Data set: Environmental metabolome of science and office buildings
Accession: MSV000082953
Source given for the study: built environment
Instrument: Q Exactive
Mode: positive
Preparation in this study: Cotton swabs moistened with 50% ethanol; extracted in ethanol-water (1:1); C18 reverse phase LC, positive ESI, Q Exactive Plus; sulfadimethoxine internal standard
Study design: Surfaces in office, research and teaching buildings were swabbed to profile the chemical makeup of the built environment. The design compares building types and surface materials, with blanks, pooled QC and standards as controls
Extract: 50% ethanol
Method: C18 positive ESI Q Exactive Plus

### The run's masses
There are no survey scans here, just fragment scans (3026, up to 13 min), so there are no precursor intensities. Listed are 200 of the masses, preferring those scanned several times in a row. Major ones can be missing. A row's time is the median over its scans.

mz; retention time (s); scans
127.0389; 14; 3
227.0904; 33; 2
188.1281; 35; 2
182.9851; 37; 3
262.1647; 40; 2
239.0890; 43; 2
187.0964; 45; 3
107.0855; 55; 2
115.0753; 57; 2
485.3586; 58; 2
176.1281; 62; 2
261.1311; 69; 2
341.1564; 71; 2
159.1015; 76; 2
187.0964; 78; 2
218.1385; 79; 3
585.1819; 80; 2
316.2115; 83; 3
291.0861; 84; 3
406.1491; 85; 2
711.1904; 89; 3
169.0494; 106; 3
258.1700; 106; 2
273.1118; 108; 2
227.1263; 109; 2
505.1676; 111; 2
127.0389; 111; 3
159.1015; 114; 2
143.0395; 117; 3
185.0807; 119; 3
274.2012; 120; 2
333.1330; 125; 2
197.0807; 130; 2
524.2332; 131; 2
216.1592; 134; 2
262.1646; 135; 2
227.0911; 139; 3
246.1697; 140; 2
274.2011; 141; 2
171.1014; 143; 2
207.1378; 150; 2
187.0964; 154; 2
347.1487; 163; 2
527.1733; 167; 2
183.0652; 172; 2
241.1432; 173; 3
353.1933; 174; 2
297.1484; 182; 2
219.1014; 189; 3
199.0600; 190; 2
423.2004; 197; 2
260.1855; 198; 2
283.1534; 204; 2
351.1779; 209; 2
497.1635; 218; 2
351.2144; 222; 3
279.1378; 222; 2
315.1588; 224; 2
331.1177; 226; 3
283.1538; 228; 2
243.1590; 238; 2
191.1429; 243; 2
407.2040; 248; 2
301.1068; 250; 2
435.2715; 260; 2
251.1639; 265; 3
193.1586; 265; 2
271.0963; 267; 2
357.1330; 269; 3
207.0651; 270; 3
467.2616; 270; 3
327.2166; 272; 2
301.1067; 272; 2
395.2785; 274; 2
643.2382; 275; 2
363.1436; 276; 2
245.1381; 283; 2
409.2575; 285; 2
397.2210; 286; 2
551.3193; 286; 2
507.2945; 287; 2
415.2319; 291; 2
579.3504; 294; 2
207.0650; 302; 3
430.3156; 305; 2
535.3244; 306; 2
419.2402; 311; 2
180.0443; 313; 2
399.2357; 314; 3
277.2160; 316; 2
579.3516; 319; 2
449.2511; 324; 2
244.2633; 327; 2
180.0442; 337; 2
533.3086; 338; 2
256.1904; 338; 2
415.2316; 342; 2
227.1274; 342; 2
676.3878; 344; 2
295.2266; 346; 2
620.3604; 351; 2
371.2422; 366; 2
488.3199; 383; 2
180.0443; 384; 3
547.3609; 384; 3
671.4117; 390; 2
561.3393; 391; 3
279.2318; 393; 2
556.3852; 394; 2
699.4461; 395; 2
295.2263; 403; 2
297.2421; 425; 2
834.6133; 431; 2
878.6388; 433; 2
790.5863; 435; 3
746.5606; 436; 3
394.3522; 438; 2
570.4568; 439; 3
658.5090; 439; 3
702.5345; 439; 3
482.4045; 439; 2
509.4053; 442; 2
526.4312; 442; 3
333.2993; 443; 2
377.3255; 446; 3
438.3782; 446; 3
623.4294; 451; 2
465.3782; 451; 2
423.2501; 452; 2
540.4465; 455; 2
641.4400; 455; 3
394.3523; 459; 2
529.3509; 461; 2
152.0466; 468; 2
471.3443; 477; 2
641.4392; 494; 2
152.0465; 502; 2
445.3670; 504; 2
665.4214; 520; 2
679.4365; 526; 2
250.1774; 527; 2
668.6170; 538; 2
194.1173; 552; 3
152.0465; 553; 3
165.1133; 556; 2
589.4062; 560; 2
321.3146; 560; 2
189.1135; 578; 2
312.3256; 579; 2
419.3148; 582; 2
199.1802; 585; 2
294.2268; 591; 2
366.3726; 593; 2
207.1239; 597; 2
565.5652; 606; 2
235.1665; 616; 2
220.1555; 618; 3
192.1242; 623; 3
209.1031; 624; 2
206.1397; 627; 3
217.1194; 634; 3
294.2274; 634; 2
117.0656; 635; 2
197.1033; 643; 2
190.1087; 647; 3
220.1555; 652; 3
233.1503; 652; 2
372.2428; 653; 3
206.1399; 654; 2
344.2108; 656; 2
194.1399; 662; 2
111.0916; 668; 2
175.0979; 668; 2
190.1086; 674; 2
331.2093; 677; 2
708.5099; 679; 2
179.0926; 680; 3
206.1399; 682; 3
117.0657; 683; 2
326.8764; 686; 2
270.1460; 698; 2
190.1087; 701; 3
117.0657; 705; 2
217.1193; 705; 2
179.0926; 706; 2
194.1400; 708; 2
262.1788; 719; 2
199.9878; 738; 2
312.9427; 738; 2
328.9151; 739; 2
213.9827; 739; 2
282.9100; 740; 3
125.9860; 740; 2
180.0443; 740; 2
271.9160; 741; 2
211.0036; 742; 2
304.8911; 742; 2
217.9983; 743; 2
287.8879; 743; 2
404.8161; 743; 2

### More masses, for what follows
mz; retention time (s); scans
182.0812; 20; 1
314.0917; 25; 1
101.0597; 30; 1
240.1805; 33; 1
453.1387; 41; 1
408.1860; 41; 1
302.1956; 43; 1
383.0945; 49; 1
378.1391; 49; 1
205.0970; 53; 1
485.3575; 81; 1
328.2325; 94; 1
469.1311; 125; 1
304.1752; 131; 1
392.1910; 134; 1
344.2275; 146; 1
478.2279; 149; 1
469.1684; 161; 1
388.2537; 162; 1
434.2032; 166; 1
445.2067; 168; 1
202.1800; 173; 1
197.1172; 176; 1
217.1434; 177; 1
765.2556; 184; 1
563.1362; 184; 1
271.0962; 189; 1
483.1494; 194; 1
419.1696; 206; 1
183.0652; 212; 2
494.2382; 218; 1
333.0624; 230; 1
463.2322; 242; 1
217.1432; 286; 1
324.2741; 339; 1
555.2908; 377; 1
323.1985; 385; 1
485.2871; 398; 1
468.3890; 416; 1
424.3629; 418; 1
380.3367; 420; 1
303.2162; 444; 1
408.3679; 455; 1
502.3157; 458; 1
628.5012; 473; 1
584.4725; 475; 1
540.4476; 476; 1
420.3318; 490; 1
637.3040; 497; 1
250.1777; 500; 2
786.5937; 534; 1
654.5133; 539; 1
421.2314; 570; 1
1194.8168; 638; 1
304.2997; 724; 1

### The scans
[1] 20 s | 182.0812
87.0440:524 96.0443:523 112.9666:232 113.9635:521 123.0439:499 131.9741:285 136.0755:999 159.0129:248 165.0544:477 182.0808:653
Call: Tentatively Tyrosine, NC(Cc1ccc(O)cc1)C(=O)O (C9H11NO3, [M+H]+). Confidence 0.66.
Candidates for C9H11NO3 [M+H]+, with the chance of each:
- Tyrosine, NC(Cc1ccc(O)cc1)C(=O)O 66%
- none of these 34%
Assigned peaks:
- 182.0808 C9H12NO3+ (precursor)
- 165.0544 C9H9O3+ loss of NH3
- 136.0755 C8H10NO+ loss of CH2O2
- 123.0439 C7H7O2+ loss of C2H5NO
- 96.0443 C5H6NO+ loss of C4H6O2
- 87.0440 C4H7O2+ loss of C5H5NO

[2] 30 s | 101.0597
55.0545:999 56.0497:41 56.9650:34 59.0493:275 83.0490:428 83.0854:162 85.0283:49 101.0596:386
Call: [M+H]+ of C5H8O2; probably 5-valerolactone, O=C1CCCCO1 or a near isomer. Confidence 0.74. Likely class: Lactones.
Candidates for C5H8O2 [M+H]+, with the chance of each:
- 5-valerolactone, O=C1CCCCO1 49%
- Gamma-Valerolactone, CC1CCC(=O)O1 4%
- none of these 47%
Assigned peaks:
- 101.0596 C5H9O2+ (precursor)
- 85.0283 C4H5O2+ loss of CH4
- 83.0490 C5H7O+ loss of H2O
- 59.0493 C3H7O+ loss of C2H2O
- 55.0545 C4H7+ loss of CH2O2

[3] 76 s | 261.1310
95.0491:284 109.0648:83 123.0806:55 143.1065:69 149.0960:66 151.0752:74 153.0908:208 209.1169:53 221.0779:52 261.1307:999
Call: [M+Na]+ of C10H22O6; a weak lead is pentaethylene glycol, OCCOCCOCCOCCOCCO or something close to it. Another ion of the same compound would help confirm this. Confidence 0.53.
Assigned peaks:
- 261.1307 C10H22NaO6+ (precursor)
- 153.0908 C9H13O2+
- 151.0752 C9H11O2+
- 143.1065 C8H15O2+
- 109.0648 C7H9O+
- 95.0491 C6H7O+

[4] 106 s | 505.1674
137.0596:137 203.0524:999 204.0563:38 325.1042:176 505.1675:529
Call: [M+Na]+, C23H30O11, COc1cc(C(CO)C(OC2OC(CO)C(O)C(O)C2O)c2ccc(O)c(OC)c2)ccc1O, Hovetrichoside A [level 2] Isomers are not excluded. Compound class: Stilbenes.
Assigned peaks:
- 505.1675 C23H30NaO11+ (precursor)
- 325.1042 C17H18NaO5+
- 203.0524 C6H12NaO6+
- 137.0596 C8H9O2+

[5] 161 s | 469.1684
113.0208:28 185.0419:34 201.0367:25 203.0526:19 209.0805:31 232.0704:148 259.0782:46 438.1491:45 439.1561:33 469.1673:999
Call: [M+Na]+ of C20H30O11; a weak lead is COc1cc(C=CCO)cc(OC)c1OC(CO)COC1OC(CO)C(O)C(O)C1O or something close to it. Confidence 0.60.
Assigned peaks:
- 469.1673 C20H30NaO11+ (precursor)
- 439.1561 C19H28NaO10+ loss of CH2O
- 438.1491 C19H27NaO10+•
- 259.0782 C9H16NaO7+
- 232.0704 C11H13NaO4+•
- 209.0805 C11H13O4+
- 203.0526 C6H12NaO6+
- 201.0367 C6H10NaO6+
- 185.0419 C6H10NaO5+
- 113.0208 C3H6NaO3+

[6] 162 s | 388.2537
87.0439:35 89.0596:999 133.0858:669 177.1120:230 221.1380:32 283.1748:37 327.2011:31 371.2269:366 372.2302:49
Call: [M+NH4]+ of C16H34O9: Octaethylene glycol, OCCOCCOCCOCCOCCOCCOCCOCCO. Confidence 0.91. Likely class: Organooxygen compounds.
Candidates for C16H34O9 [M+NH4]+, with the chance of each:
- Octaethylene glycol, OCCOCCOCCOCCOCCOCCOCCOCCO 91%
- none of these 9%
Assigned peaks:
- 371.2269 C16H35O9+ loss of NH3
- 177.1120 C8H17O4+
- 133.0858 C6H13O3+
- 89.0596 C4H9O2+

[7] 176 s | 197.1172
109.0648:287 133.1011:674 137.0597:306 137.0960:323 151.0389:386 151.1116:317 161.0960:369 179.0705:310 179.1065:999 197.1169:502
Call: Likely Loliolide, CC1(C)CC(O)CC2(C)OC(=O)C=C12 (C11H16O3, [M+H]+). Confidence 0.79. Likely class: Benzofurans.
Candidates for C11H16O3 [M+H]+, with the chance of each:
- Loliolide, CC1(C)CC(O)CC2(C)OC(=O)C=C12 79%
- none of these 21%
Assigned peaks:
- 197.1169 C11H17O3+ (precursor)
- 179.1065 C11H15O2+ loss of H2O
- 161.0960 C11H13O+ loss of 2 H2O
- 151.1116 C10H15O+ loss of CH2O2
- 137.0960 C9H13O+ loss of C2H4O2
- 137.0597 C8H9O2+ loss of C3H8O
- 133.1011 C10H13+ loss of CH2O2 + H2O
- 109.0648 C7H9O+ loss of C4H8O2

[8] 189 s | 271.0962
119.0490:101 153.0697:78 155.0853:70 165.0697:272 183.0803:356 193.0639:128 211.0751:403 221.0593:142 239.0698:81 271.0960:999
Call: [M+H]+ of C16H14O4; a weak lead is COc1cc(C=Cc2ccc(O)c(C=O)c2)ccc1O or something close to it. Confidence 0.50. Likely class: Stilbenes.
Candidates for C16H14O4 [M+H]+, with the chance of each:
- COc1cc(C=Cc2ccc(O)c(C=O)c2)ccc1O 12%
- COc1cc(C=Cc2ccc(O)cc2)cc(C=O)c1O (in silico) 5%
- none of these 83%
Assigned peaks:
- 271.0960 C16H15O4+ (precursor)
- 239.0698 C15H11O3+ loss of CH4O
- 221.0593 C15H9O2+
- 211.0751 C14H11O2+ loss of C2H4O2
- 193.0639 C14H9O+ loss of C2H6O3
- 183.0803 C13H11O+ loss of C3H4O3
- 165.0697 C13H9+
- 155.0853 C12H11+
- 153.0697 C12H9+
- 119.0490 C8H7O+

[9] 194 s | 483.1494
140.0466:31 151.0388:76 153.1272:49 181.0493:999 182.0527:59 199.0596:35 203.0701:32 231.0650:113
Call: [M+H]+ of C22H26O12; a weak lead is COc1cc(OC2OC(COC(=O)c3cc(OC)c(O)c(OC)c3)C(O)C(O)C2O)ccc1O or something close to it. Confidence 0.51.
Candidates for C22H26O12 [M+H]+, with the chance of each:
- COc1cc(OC2OC(COC(=O)c3cc(OC)c(O)c(OC)c3)C(O)C(O)C2O)ccc1O 16%
- 4-Hydroxy-2-methoxyphenol 1-O-(6-O-syringoyl)glucoside, COc1cc(O)ccc1OC1OC(COC(=O)c2cc(OC)c(O)c(OC)c2)C(O)C(O)C1O 4%
- none of these 80%
Assigned peaks:
- 231.0650 C13H11O4+
- 181.0493 C9H9O4+
- 153.1272 C10H17O+
- 151.0388 C8H7O3+

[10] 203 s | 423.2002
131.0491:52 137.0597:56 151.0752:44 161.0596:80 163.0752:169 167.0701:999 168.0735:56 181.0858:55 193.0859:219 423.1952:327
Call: Tentatively 5,5'-Dimethoxysecoisolariciresinol, COc1cc(CC(CO)C(CO)Cc2cc(OC)c(O)c(OC)c2)cc(OC)c1O (C22H30O8, [M+H]+). Confidence 0.56. Likely class: Dibenzylbutane lignans.
Candidates for C22H30O8 [M+H]+, with the chance of each:
- 5,5'-Dimethoxysecoisolariciresinol, COc1cc(CC(CO)C(CO)Cc2cc(OC)c(O)c(OC)c2)cc(OC)c1O 56%
- COc1cc(CC(O)C(O)CC(O)CCc2cc(OC)c(O)c(OC)c2)ccc1O 4%
- none of these 40%
Assigned peaks:
- 193.0859 C11H13O3+
- 181.0858 C10H13O3+
- 167.0701 C9H11O3+
- 163.0752 C10H11O2+
- 161.0596 C10H9O2+
- 151.0752 C9H11O2+
- 137.0597 C8H9O2+
- 131.0491 C9H7O+

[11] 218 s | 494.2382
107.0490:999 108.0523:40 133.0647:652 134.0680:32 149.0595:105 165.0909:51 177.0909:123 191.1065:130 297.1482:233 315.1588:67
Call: Putatively 1,7-bis(4-hydroxyphenyl)-5-[(2R,3R,4S,5S,6R)-3,4,5-trihydroxy-6-(hydroxymethyl)oxan-2-yl]oxyheptan-3-one (C25H32O9, [M+NH4]+): O=C(CCc1ccc(O)cc1)CC(CCc1ccc(O)cc1)OC1OC(CO)C(O)C(O)C1O No standard was run, so an isomer is possible. Compound class: Diarylheptanoids.
Assigned peaks:
- 315.1588 C19H23O4+
- 297.1482 C19H21O3+
- 191.1065 C12H15O2+
- 177.0909 C11H13O2+
- 165.0909 C10H13O2+
- 149.0595 C9H9O2+
- 133.0647 C9H9O+
- 107.0490 C7H7O+

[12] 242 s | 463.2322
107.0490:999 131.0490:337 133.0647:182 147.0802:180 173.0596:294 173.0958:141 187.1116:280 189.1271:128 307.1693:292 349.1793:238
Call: Formula C25H34O8, ion [M+H]+. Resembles 2-[1,7-bis(4-hydroxyphenyl)heptan-3-yloxy]-6-(hydroxymethyl)oxane-3,4,5-triol (OCC1OC(OC(CCCCc2ccc(O)cc2)CCc2ccc(O)cc2)C(O)C(O)C1O) but not peak for peak; possibly an isomer. Compound class: Phenylpropanoids and polyketides / Diarylheptanoids.
Assigned peaks:
- 349.1793 C23H25O3+
- 189.1271 C13H17O+
- 187.1116 C13H15O+
- 173.0958 C12H13O+
- 173.0596 C11H9O2+
- 147.0802 C10H11O+
- 133.0647 C9H9O+
- 131.0490 C9H7O+
- 107.0490 C7H7O+

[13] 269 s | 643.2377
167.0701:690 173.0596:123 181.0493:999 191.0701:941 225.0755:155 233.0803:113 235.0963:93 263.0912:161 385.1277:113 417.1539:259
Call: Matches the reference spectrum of HDPP-syringaresinol. Formula C33H38O13, ion [M+H]+, structure COc1cc(C(=O)C(CO)Oc2c(OC)cc(C3OCC4C(c5cc(OC)c(O)c(OC)c5)OCC34)cc2OC)cc(OC)c1O.
Assigned peaks:
- 417.1539 C22H25O8+
- 385.1277 C21H21O7+
- 263.0912 C14H15O5+
- 235.0963 C13H15O4+
- 233.0803 C13H13O4+
- 225.0755 C11H13O5+
- 191.0701 C11H11O3+
- 181.0493 C9H9O4+
- 173.0596 C11H9O2+
- 167.0701 C9H11O3+

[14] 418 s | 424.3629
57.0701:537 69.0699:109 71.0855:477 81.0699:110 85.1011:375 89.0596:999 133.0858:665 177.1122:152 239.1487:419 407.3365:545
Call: [M+NH4]+ of C22H46O6; a weak lead is Laureth-5, CCCCCCCCCCCCOCCOCCOCCOCCOCCO or something close to it. Confidence 0.67. Likely class: Organooxygen compounds.
Assigned peaks:
- 407.3365 C22H47O6+ loss of NH3
- 239.1487 C10H23O6+
- 85.1011 C6H13+
- 81.0699 C6H9+
- 71.0855 C5H11+
- 69.0699 C5H9+
- 57.0701 C4H9+

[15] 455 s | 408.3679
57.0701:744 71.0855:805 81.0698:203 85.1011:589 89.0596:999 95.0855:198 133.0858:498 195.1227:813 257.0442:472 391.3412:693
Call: [M+NH4]+ of C22H46O5; a weak lead is 2-[2-[2-(2-tetradecoxyethoxy)ethoxy]ethoxy]ethanol, CCCCCCCCCCCCCCOCCOCCOCCOCCO or something close to it. Confidence 0.65. Likely class: Organooxygen compounds.
Assigned peaks:
- 391.3412 C22H47O5+ loss of NH3
- 195.1227 C8H19O5+
- 95.0855 C7H11+
- 85.1011 C6H13+
- 81.0698 C6H9+
- 71.0855 C5H11+
- 57.0701 C4H9+

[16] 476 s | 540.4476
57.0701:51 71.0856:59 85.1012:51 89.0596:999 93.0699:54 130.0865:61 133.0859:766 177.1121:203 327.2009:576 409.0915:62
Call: [M+NH4]+ of C28H58O8; a weak lead is CCCCCCCCCCCCCCOCCOCCOCCOCCOCCOCCOCCO or something close to it. Confidence 0.58. Likely class: Organooxygen compounds.
Assigned peaks:
- 327.2009 C14H31O8+
- 93.0699 C7H9+
- 85.1012 C6H13+
- 71.0856 C5H11+
- 57.0701 C4H9+

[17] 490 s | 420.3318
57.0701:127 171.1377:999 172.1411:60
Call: Likely Triethylene glycol bis(2-ethylhexanoate), CCCCC(CC)C(=O)OCCOCCOCCOC(=O)C(CC)CCCC (C22H42O6, [M+NH4]+). Confidence 0.73.
Candidates for C22H42O6 [M+NH4]+, with the chance of each:
- Triethylene glycol bis(2-ethylhexanoate), CCCCC(CC)C(=O)OCCOCCOCCOC(=O)C(CC)CCCC 73%
- none of these 27%
Assigned peaks:
- 171.1377 C10H19O2+
- 57.0701 C4H9+

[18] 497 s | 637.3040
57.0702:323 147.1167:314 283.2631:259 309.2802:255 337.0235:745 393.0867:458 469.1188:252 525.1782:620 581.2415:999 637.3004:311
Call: Tentatively CC(C)(C)c1ccc(OP2(=O)OCC3(CO2)COP(=O)(Oc2ccc(C(C)(C)C)cc2C(C)(C)C)OC3)c(C(C)(C)C)c1 (C33H50O8P2, [M+H]+). Confidence 0.61.
Candidates for C33H50O8P2 [M+H]+, with the chance of each:
- CC(C)(C)c1ccc(OP2(=O)OCC3(CO2)COP(=O)(Oc2ccc(C(C)(C)C)cc2C(C)(C)C)OC3)c(C(C)(C)C)c1 61%
- none of these 39%
Assigned peaks:
- 637.3004 C33H51O8P2+ (precursor)
- 581.2415 C29H43O8P2+ loss of C4H8
- 525.1782 C25H35O8P2+
- 393.0867 C15H23O8P2+
- 337.0235 C11H15O8P2+
- 283.2631 C18H35O2+
- 147.1167 C11H15+
- 57.0702 C4H9+

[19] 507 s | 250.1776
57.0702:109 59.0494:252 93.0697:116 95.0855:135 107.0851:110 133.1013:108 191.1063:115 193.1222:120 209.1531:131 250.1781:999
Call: [M+Na]+ of C13H25NO2; a weak lead is 13-aminotridec-8-enoic acid, NCCCCC=CCCCCCCC(=O)O or something close to it. Confidence 0.62. Likely class: Fatty Acyls. Another ion of the same compound would help confirm this.
Assigned peaks:
- 250.1781 C13H25NNaO2+ (precursor)
- 209.1531 C13H21O2+
- 133.1013 C10H13+
- 107.0851 C8H11+
- 95.0855 C7H11+
- 93.0697 C7H9+
- 59.0494 C3H7O+
- 57.0702 C4H9+

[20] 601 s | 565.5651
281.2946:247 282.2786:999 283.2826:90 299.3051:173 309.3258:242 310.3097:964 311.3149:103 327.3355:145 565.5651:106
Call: [M+H]+ of C36H72N2O2; probably N-[2-(hexadecanoylamino)ethyl]octadecanamide, CCCCCCCCCCCCCCCCCC(=O)NCCNC(=O)CCCCCCCCCCCCCCC or a near isomer. Confidence 0.73. Likely class: Fatty Acyls.
Assigned peaks:
- 565.5651 C36H73N2O2+ (precursor)
- 310.3097 C20H40NO+
- 309.3258 C20H41N2+
- 299.3051 C18H39N2O+
- 282.2786 C18H36NO+
- 281.2946 C18H37N2+

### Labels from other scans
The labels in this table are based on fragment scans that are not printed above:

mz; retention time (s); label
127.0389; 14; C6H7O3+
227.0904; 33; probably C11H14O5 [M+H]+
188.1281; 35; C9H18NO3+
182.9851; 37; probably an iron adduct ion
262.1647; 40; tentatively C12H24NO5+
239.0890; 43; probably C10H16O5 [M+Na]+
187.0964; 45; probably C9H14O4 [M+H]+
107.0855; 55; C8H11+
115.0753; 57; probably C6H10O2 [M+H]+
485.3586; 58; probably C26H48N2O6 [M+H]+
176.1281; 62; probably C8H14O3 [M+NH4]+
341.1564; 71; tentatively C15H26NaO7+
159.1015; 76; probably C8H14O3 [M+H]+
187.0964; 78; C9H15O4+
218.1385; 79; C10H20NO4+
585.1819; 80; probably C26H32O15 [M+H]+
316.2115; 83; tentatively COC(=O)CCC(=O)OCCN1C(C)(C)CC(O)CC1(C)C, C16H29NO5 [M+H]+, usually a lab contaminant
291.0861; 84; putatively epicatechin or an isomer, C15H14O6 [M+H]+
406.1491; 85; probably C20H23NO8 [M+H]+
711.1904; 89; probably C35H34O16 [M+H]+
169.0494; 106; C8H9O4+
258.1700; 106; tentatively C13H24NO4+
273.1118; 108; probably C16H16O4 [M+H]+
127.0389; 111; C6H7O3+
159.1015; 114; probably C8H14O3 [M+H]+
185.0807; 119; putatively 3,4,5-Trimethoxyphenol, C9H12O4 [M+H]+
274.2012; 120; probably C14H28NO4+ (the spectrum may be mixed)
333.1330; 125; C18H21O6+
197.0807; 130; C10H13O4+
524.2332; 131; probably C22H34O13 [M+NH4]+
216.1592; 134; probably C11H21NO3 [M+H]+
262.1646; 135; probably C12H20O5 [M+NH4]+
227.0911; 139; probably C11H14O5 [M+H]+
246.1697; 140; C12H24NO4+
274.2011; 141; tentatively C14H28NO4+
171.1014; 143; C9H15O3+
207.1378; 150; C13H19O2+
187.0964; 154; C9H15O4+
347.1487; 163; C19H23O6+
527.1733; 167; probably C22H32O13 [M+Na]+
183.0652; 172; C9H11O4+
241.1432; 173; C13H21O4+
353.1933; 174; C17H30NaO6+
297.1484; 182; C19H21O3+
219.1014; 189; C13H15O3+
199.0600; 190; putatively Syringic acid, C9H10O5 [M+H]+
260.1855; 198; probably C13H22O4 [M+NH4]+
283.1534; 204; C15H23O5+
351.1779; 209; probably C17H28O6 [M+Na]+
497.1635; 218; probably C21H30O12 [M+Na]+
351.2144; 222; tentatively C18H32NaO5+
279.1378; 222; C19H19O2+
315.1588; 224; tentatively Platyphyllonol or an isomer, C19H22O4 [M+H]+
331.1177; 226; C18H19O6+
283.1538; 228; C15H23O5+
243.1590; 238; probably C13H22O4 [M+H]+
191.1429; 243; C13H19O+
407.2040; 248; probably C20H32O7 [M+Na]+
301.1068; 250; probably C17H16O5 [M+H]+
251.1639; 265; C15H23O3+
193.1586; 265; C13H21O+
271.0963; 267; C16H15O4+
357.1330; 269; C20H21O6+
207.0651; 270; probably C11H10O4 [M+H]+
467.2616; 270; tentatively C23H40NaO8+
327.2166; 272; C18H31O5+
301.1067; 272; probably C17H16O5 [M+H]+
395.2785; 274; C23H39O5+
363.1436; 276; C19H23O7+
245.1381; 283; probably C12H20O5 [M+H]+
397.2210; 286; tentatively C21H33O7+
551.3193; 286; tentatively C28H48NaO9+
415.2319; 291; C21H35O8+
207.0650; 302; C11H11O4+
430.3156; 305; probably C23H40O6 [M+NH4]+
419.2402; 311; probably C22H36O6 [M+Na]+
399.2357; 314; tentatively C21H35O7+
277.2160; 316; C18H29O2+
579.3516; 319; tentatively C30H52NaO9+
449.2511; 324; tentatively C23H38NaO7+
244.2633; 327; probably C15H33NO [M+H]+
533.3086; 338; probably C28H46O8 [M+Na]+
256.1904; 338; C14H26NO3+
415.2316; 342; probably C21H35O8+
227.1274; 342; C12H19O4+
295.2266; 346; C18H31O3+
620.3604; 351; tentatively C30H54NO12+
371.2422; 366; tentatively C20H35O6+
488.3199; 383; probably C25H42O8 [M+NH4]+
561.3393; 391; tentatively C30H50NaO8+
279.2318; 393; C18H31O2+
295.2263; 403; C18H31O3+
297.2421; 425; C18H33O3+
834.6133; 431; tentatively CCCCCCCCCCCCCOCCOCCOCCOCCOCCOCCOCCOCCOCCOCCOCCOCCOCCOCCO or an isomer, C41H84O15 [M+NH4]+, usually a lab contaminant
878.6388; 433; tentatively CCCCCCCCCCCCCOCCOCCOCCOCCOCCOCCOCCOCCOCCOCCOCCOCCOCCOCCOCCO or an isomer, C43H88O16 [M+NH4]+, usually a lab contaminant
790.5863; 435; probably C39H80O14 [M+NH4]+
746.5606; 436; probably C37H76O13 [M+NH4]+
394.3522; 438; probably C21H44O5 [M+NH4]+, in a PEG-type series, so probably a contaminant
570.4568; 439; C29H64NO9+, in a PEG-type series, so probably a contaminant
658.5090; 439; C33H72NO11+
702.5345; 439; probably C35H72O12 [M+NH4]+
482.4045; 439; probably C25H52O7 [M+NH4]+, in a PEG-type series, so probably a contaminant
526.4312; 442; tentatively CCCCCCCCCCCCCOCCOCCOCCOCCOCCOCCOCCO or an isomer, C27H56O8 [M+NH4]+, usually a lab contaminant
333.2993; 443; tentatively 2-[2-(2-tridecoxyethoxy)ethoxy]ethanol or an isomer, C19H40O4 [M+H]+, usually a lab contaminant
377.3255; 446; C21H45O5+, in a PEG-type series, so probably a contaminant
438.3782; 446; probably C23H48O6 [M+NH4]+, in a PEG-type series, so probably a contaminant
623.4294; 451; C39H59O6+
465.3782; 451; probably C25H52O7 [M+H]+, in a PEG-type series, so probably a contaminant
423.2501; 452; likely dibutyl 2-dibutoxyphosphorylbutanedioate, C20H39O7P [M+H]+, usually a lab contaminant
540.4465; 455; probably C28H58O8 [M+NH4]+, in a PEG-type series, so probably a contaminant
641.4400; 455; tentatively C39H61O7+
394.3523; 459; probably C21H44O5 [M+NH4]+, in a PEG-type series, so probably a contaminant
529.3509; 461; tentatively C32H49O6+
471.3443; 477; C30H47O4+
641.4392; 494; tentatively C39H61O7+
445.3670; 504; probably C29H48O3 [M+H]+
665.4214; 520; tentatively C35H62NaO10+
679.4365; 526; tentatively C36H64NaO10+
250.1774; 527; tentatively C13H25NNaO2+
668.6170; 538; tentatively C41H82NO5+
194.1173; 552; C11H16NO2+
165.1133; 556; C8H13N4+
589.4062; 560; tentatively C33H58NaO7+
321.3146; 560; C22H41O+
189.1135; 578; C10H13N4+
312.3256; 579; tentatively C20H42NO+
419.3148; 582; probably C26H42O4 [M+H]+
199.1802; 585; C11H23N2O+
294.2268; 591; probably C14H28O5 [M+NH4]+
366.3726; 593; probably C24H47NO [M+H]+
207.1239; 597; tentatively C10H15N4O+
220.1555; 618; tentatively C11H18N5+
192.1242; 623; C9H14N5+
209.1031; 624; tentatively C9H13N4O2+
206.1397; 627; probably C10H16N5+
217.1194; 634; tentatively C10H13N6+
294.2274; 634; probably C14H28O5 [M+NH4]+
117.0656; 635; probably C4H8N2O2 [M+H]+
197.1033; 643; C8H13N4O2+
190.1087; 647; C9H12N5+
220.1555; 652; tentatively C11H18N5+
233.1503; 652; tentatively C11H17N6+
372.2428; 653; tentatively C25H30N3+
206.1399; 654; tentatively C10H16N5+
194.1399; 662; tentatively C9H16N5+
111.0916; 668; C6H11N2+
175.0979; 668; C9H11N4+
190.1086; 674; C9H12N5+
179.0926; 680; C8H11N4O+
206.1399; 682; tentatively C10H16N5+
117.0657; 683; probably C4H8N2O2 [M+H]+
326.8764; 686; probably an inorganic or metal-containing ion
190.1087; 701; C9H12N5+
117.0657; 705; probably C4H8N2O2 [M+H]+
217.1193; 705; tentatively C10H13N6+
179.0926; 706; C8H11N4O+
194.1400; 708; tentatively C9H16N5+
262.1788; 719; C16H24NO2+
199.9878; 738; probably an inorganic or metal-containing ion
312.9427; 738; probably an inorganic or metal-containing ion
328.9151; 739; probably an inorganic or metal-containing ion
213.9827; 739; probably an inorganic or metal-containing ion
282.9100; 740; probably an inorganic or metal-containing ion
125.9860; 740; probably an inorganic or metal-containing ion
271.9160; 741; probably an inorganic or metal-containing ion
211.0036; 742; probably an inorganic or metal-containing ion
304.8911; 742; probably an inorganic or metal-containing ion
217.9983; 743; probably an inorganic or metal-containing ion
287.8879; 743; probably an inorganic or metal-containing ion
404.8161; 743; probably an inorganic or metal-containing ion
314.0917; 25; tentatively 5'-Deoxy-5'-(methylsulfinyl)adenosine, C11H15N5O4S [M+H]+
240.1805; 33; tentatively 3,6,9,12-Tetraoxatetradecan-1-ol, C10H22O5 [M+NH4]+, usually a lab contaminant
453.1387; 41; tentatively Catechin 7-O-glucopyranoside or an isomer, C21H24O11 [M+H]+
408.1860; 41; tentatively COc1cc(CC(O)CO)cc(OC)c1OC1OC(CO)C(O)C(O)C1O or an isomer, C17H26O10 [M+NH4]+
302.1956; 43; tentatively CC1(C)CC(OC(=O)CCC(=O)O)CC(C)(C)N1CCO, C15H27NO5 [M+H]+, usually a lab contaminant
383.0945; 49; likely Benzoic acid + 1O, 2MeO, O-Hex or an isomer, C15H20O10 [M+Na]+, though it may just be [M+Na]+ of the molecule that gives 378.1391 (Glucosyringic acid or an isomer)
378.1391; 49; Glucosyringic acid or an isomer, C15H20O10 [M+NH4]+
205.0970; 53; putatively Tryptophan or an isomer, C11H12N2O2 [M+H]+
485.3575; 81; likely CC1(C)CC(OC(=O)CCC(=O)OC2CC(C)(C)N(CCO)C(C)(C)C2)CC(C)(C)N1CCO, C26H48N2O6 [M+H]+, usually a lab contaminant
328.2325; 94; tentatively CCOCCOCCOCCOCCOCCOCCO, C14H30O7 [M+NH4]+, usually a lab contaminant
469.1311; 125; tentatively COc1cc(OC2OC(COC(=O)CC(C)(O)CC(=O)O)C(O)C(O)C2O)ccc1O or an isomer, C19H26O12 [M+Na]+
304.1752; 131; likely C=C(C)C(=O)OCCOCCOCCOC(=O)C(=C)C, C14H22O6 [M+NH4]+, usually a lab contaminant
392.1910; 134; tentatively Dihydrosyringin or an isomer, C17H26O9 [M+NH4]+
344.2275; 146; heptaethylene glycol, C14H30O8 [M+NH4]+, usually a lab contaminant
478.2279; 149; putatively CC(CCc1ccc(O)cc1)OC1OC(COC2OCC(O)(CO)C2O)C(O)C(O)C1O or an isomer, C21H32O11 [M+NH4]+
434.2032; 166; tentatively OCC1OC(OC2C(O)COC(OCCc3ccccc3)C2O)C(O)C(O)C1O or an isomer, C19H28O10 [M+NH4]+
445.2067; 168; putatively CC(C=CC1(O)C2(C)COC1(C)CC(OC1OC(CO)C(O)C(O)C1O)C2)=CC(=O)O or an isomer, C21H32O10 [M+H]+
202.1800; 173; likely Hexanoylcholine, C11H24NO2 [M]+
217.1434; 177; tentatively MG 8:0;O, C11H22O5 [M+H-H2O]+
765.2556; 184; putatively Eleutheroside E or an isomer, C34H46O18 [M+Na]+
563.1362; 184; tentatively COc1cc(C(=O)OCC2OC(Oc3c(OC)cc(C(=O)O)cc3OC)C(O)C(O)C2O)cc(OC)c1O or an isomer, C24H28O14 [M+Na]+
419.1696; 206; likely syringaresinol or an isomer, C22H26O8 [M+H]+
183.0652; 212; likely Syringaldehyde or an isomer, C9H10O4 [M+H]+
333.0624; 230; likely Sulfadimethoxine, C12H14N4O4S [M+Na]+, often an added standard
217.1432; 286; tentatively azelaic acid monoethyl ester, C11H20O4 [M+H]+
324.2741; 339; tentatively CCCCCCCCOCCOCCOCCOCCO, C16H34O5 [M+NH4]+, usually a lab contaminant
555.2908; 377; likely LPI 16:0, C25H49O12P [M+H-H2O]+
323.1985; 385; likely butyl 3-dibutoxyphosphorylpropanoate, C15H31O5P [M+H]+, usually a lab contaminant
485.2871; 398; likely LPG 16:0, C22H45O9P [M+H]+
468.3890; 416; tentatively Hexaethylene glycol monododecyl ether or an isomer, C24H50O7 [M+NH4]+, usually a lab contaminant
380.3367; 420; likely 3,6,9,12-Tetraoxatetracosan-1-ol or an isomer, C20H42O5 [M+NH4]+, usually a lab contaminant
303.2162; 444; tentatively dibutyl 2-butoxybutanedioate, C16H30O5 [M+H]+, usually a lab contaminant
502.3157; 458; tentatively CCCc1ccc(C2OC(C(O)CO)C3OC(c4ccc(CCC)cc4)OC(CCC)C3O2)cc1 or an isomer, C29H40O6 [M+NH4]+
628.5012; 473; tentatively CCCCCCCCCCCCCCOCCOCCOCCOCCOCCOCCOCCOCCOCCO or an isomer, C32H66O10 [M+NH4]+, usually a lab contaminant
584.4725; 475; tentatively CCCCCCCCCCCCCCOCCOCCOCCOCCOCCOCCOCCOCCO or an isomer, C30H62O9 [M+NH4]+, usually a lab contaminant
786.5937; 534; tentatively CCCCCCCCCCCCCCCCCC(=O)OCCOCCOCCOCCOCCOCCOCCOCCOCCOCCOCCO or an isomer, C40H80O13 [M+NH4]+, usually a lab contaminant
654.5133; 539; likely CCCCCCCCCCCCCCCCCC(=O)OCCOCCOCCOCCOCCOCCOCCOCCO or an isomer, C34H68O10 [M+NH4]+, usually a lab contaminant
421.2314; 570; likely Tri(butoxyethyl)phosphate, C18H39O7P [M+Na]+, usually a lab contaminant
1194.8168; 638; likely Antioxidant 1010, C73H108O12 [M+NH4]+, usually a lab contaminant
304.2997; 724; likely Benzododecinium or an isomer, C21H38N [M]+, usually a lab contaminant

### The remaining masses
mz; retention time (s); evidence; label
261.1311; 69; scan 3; tentatively pentaethylene glycol or an isomer, C10H22O6 [M+Na]+, usually a lab contaminant
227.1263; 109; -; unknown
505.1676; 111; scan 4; putatively Hovetrichoside A or an isomer, C23H30O11 [M+Na]+
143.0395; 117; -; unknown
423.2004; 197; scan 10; tentatively 5,5'-Dimethoxysecoisolariciresinol, C22H30O8 [M+H]+
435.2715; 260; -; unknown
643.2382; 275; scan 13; putatively HDPP-syringaresinol, C33H38O13 [M+H]+
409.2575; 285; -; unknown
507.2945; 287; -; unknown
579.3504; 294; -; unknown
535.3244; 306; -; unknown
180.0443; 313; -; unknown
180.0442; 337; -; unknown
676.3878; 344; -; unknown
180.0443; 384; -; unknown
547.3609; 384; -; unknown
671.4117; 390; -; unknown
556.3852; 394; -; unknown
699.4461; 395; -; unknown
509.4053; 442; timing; probably [M+H]+ of the molecule that gives 526.4312 (tentatively CCCCCCCCCCCCCOCCOCCOCCOCCOCCOCCOCCO or an isomer), usually a lab contaminant
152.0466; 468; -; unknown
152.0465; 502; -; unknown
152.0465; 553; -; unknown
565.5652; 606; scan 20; likely N-[2-(hexadecanoylamino)ethyl]octadecanamide or an isomer, C36H72N2O2 [M+H]+, usually a lab contaminant
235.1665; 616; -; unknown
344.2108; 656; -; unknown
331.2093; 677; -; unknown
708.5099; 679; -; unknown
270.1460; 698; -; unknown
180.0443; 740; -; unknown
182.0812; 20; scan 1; tentatively Tyrosine, C9H11NO3 [M+H]+
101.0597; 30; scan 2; likely 5-valerolactone or an isomer, C5H8O2 [M+H]+
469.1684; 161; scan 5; tentatively COc1cc(C=CCO)cc(OC)c1OC(CO)COC1OC(CO)C(O)C(O)C1O or an isomer, C20H30O11 [M+Na]+
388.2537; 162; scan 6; Octaethylene glycol, C16H34O9 [M+NH4]+, usually a lab contaminant
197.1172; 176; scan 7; likely Loliolide, C11H16O3 [M+H]+
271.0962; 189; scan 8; tentatively COc1cc(C=Cc2ccc(O)c(C=O)c2)ccc1O or an isomer, C16H14O4 [M+H]+
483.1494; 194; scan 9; tentatively COc1cc(OC2OC(COC(=O)c3cc(OC)c(O)c(OC)c3)C(O)C(O)C2O)ccc1O or an isomer, C22H26O12 [M+H]+
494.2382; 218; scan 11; putatively 1,7-bis(4-hydroxyphenyl)-5-[(2R,3R,4S,5S,6R)-3,4,5-trihydroxy-6-(hydroxymethyl)oxan-2-yl]oxyheptan-3-one or an isomer, C25H32O9 [M+NH4]+
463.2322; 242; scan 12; tentatively 2-[1,7-bis(4-hydroxyphenyl)heptan-3-yloxy]-6-(hydroxymethyl)oxane-3,4,5-triol or an isomer, C25H34O8 [M+H]+
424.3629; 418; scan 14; tentatively Laureth-5 or an isomer, C22H46O6 [M+NH4]+, usually a lab contaminant
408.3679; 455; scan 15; tentatively 2-[2-[2-(2-tetradecoxyethoxy)ethoxy]ethoxy]ethanol or an isomer, C22H46O5 [M+NH4]+, usually a lab contaminant
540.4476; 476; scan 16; tentatively CCCCCCCCCCCCCCOCCOCCOCCOCCOCCOCCOCCO or an isomer, C28H58O8 [M+NH4]+, usually a lab contaminant
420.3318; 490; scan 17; likely Triethylene glycol bis(2-ethylhexanoate), C22H42O6 [M+NH4]+, usually a lab contaminant
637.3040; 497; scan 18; tentatively CC(C)(C)c1ccc(OP2(=O)OCC3(CO2)COP(=O)(Oc2ccc(C(C)(C)C)cc2C(C)(C)C)OC3)c(C(C)(C)C)c1, C33H50O8P2 [M+H]+, usually a lab contaminant
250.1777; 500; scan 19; tentatively 13-aminotridec-8-enoic acid or an isomer, C13H25NO2 [M+Na]+

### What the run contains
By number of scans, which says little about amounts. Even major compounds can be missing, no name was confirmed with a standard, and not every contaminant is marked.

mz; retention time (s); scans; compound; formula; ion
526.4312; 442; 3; tentatively CCCCCCCCCCCCCOCCOCCOCCOCCOCCOCCOCCO or an isomer, usually a lab contaminant; C27H56O8; [M+NH4]+
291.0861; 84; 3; putatively epicatechin or an isomer; C15H14O6; [M+H]+
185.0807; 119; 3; putatively 3,4,5-Trimethoxyphenol; C9H12O4; [M+H]+
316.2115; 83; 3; tentatively COC(=O)CCC(=O)OCCN1C(C)(C)CC(O)CC1(C)C, usually a lab contaminant; C16H29NO5; [M+H]+
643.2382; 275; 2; putatively HDPP-syringaresinol; C33H38O13; [M+H]+
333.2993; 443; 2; tentatively 2-[2-(2-tridecoxyethoxy)ethoxy]ethanol or an isomer, usually a lab contaminant; C19H40O4; [M+H]+
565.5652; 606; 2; likely N-[2-(hexadecanoylamino)ethyl]octadecanamide or an isomer, usually a lab contaminant; C36H72N2O2; [M+H]+
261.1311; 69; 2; tentatively pentaethylene glycol or an isomer, usually a lab contaminant; C10H22O6; [M+Na]+
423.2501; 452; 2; likely dibutyl 2-dibutoxyphosphorylbutanedioate, usually a lab contaminant; C20H39O7P; [M+H]+
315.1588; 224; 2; tentatively Platyphyllonol or an isomer; C19H22O4; [M+H]+
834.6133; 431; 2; tentatively CCCCCCCCCCCCCOCCOCCOCCOCCOCCOCCOCCOCCOCCOCCOCCOCCOCCOCCO or an isomer, usually a lab contaminant; C41H84O15; [M+NH4]+
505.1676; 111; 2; putatively Hovetrichoside A or an isomer; C23H30O11; [M+Na]+
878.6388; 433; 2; tentatively CCCCCCCCCCCCCOCCOCCOCCOCCOCCOCCOCCOCCOCCOCCOCCOCCOCCOCCOCCO or an isomer, usually a lab contaminant; C43H88O16; [M+NH4]+
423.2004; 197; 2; tentatively 5,5'-Dimethoxysecoisolariciresinol; C22H30O8; [M+H]+
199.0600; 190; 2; putatively Syringic acid; C9H10O5; [M+H]+
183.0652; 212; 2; likely Syringaldehyde or an isomer; C9H10O4; [M+H]+
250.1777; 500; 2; tentatively 13-aminotridec-8-enoic acid or an isomer; C13H25NO2; [M+Na]+
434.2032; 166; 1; tentatively OCC1OC(OC2C(O)COC(OCCc3ccccc3)C2O)C(O)C(O)C1O or an isomer; C19H28O10; [M+NH4]+
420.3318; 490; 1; likely Triethylene glycol bis(2-ethylhexanoate), usually a lab contaminant; C22H42O6; [M+NH4]+
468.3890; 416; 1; tentatively Hexaethylene glycol monododecyl ether or an isomer, usually a lab contaminant; C24H50O7; [M+NH4]+
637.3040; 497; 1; tentatively CC(C)(C)c1ccc(OP2(=O)OCC3(CO2)COP(=O)(Oc2ccc(C(C)(C)C)cc2C(C)(C)C)OC3)c(C(C)(C)C)c1, usually a lab contaminant; C33H50O8P2; [M+H]+
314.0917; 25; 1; tentatively 5'-Deoxy-5'-(methylsulfinyl)adenosine; C11H15N5O4S; [M+H]+
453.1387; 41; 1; tentatively Catechin 7-O-glucopyranoside or an isomer; C21H24O11; [M+H]+
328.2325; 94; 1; tentatively CCOCCOCCOCCOCCOCCOCCO, usually a lab contaminant; C14H30O7; [M+NH4]+
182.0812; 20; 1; tentatively Tyrosine; C9H11NO3; [M+H]+
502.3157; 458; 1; tentatively CCCc1ccc(C2OC(C(O)CO)C3OC(c4ccc(CCC)cc4)OC(CCC)C3O2)cc1 or an isomer; C29H40O6; [M+NH4]+
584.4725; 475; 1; tentatively CCCCCCCCCCCCCCOCCOCCOCCOCCOCCOCCOCCOCCO or an isomer, usually a lab contaminant; C30H62O9; [M+NH4]+
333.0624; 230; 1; likely Sulfadimethoxine, often an added standard; C12H14N4O4S; [M+Na]+
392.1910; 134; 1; tentatively Dihydrosyringin or an isomer; C17H26O9; [M+NH4]+
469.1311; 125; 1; tentatively COc1cc(OC2OC(COC(=O)CC(C)(O)CC(=O)O)C(O)C(O)C2O)ccc1O or an isomer; C19H26O12; [M+Na]+
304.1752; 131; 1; likely C=C(C)C(=O)OCCOCCOCCOC(=O)C(=C)C, usually a lab contaminant; C14H22O6; [M+NH4]+
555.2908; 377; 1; likely LPI 16:0; C25H49O12P; [M+H-H2O]+
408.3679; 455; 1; tentatively 2-[2-[2-(2-tetradecoxyethoxy)ethoxy]ethoxy]ethanol or an isomer, usually a lab contaminant; C22H46O5; [M+NH4]+
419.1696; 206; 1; likely syringaresinol or an isomer; C22H26O8; [M+H]+
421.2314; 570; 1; likely Tri(butoxyethyl)phosphate, usually a lab contaminant; C18H39O7P; [M+Na]+
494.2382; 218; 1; putatively 1,7-bis(4-hydroxyphenyl)-5-[(2R,3R,4S,5S,6R)-3,4,5-trihydroxy-6-(hydroxymethyl)oxan-2-yl]oxyheptan-3-one or an isomer; C25H32O9; [M+NH4]+
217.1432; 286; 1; tentatively azelaic acid monoethyl ester; C11H20O4; [M+H]+
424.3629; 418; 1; tentatively Laureth-5 or an isomer, usually a lab contaminant; C22H46O6; [M+NH4]+
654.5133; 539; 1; likely CCCCCCCCCCCCCCCCCC(=O)OCCOCCOCCOCCOCCOCCOCCOCCO or an isomer, usually a lab contaminant; C34H68O10; [M+NH4]+
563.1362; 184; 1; tentatively COc1cc(C(=O)OCC2OC(Oc3c(OC)cc(C(=O)O)cc3OC)C(O)C(O)C2O)cc(OC)c1O or an isomer; C24H28O14; [M+Na]+
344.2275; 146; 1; heptaethylene glycol, usually a lab contaminant; C14H30O8; [M+NH4]+
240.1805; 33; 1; tentatively 3,6,9,12-Tetraoxatetradecan-1-ol, usually a lab contaminant; C10H22O5; [M+NH4]+
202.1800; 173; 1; likely Hexanoylcholine; C11H24NO2; [M]+
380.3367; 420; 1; likely 3,6,9,12-Tetraoxatetracosan-1-ol or an isomer, usually a lab contaminant; C20H42O5; [M+NH4]+
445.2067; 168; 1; putatively CC(C=CC1(O)C2(C)COC1(C)CC(OC1OC(CO)C(O)C(O)C1O)C2)=CC(=O)O or an isomer; C21H32O10; [M+H]+
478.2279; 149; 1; putatively CC(CCc1ccc(O)cc1)OC1OC(COC2OCC(O)(CO)C2O)C(O)C(O)C1O or an isomer; C21H32O11; [M+NH4]+
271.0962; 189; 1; tentatively COc1cc(C=Cc2ccc(O)c(C=O)c2)ccc1O or an isomer; C16H14O4; [M+H]+
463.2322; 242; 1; tentatively 2-[1,7-bis(4-hydroxyphenyl)heptan-3-yloxy]-6-(hydroxymethyl)oxane-3,4,5-triol or an isomer; C25H34O8; [M+H]+
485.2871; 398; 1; likely LPG 16:0; C22H45O9P; [M+H]+
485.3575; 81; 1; likely CC1(C)CC(OC(=O)CCC(=O)OC2CC(C)(C)N(CCO)C(C)(C)C2)CC(C)(C)N1CCO, usually a lab contaminant; C26H48N2O6; [M+H]+
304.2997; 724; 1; likely Benzododecinium or an isomer, usually a lab contaminant; C21H38N; [M]+
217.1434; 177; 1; tentatively MG 8:0;O; C11H22O5; [M+H-H2O]+
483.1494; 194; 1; tentatively COc1cc(OC2OC(COC(=O)c3cc(OC)c(O)c(OC)c3)C(O)C(O)C2O)ccc1O or an isomer; C22H26O12; [M+H]+
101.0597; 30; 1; likely 5-valerolactone or an isomer; C5H8O2; [M+H]+
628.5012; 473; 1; tentatively CCCCCCCCCCCCCCOCCOCCOCCOCCOCCOCCOCCOCCOCCO or an isomer, usually a lab contaminant; C32H66O10; [M+NH4]+
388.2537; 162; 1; Octaethylene glycol, usually a lab contaminant; C16H34O9; [M+NH4]+
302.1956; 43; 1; tentatively CC1(C)CC(OC(=O)CCC(=O)O)CC(C)(C)N1CCO, usually a lab contaminant; C15H27NO5; [M+H]+
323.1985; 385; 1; likely butyl 3-dibutoxyphosphorylpropanoate, usually a lab contaminant; C15H31O5P; [M+H]+
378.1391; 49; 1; Glucosyringic acid or an isomer; C15H20O10; [M+NH4]+
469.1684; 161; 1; tentatively COc1cc(C=CCO)cc(OC)c1OC(CO)COC1OC(CO)C(O)C(O)C1O or an isomer; C20H30O11; [M+Na]+
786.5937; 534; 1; tentatively CCCCCCCCCCCCCCCCCC(=O)OCCOCCOCCOCCOCCOCCOCCOCCOCCOCCOCCO or an isomer, usually a lab contaminant; C40H80O13; [M+NH4]+
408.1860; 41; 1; tentatively COc1cc(CC(O)CO)cc(OC)c1OC1OC(CO)C(O)C(O)C1O or an isomer; C17H26O10; [M+NH4]+
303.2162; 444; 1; tentatively dibutyl 2-butoxybutanedioate, usually a lab contaminant; C16H30O5; [M+H]+
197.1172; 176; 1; likely Loliolide; C11H16O3; [M+H]+
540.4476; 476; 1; tentatively CCCCCCCCCCCCCCOCCOCCOCCOCCOCCOCCOCCO or an isomer, usually a lab contaminant; C28H58O8; [M+NH4]+
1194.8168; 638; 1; likely Antioxidant 1010, usually a lab contaminant; C73H108O12; [M+NH4]+
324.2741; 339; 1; tentatively CCCCCCCCOCCOCCOCCOCCO, usually a lab contaminant; C16H34O5; [M+NH4]+
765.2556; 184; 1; putatively Eleutheroside E or an isomer; C34H46O18; [M+Na]+
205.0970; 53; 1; putatively Tryptophan or an isomer; C11H12N2O2; [M+H]+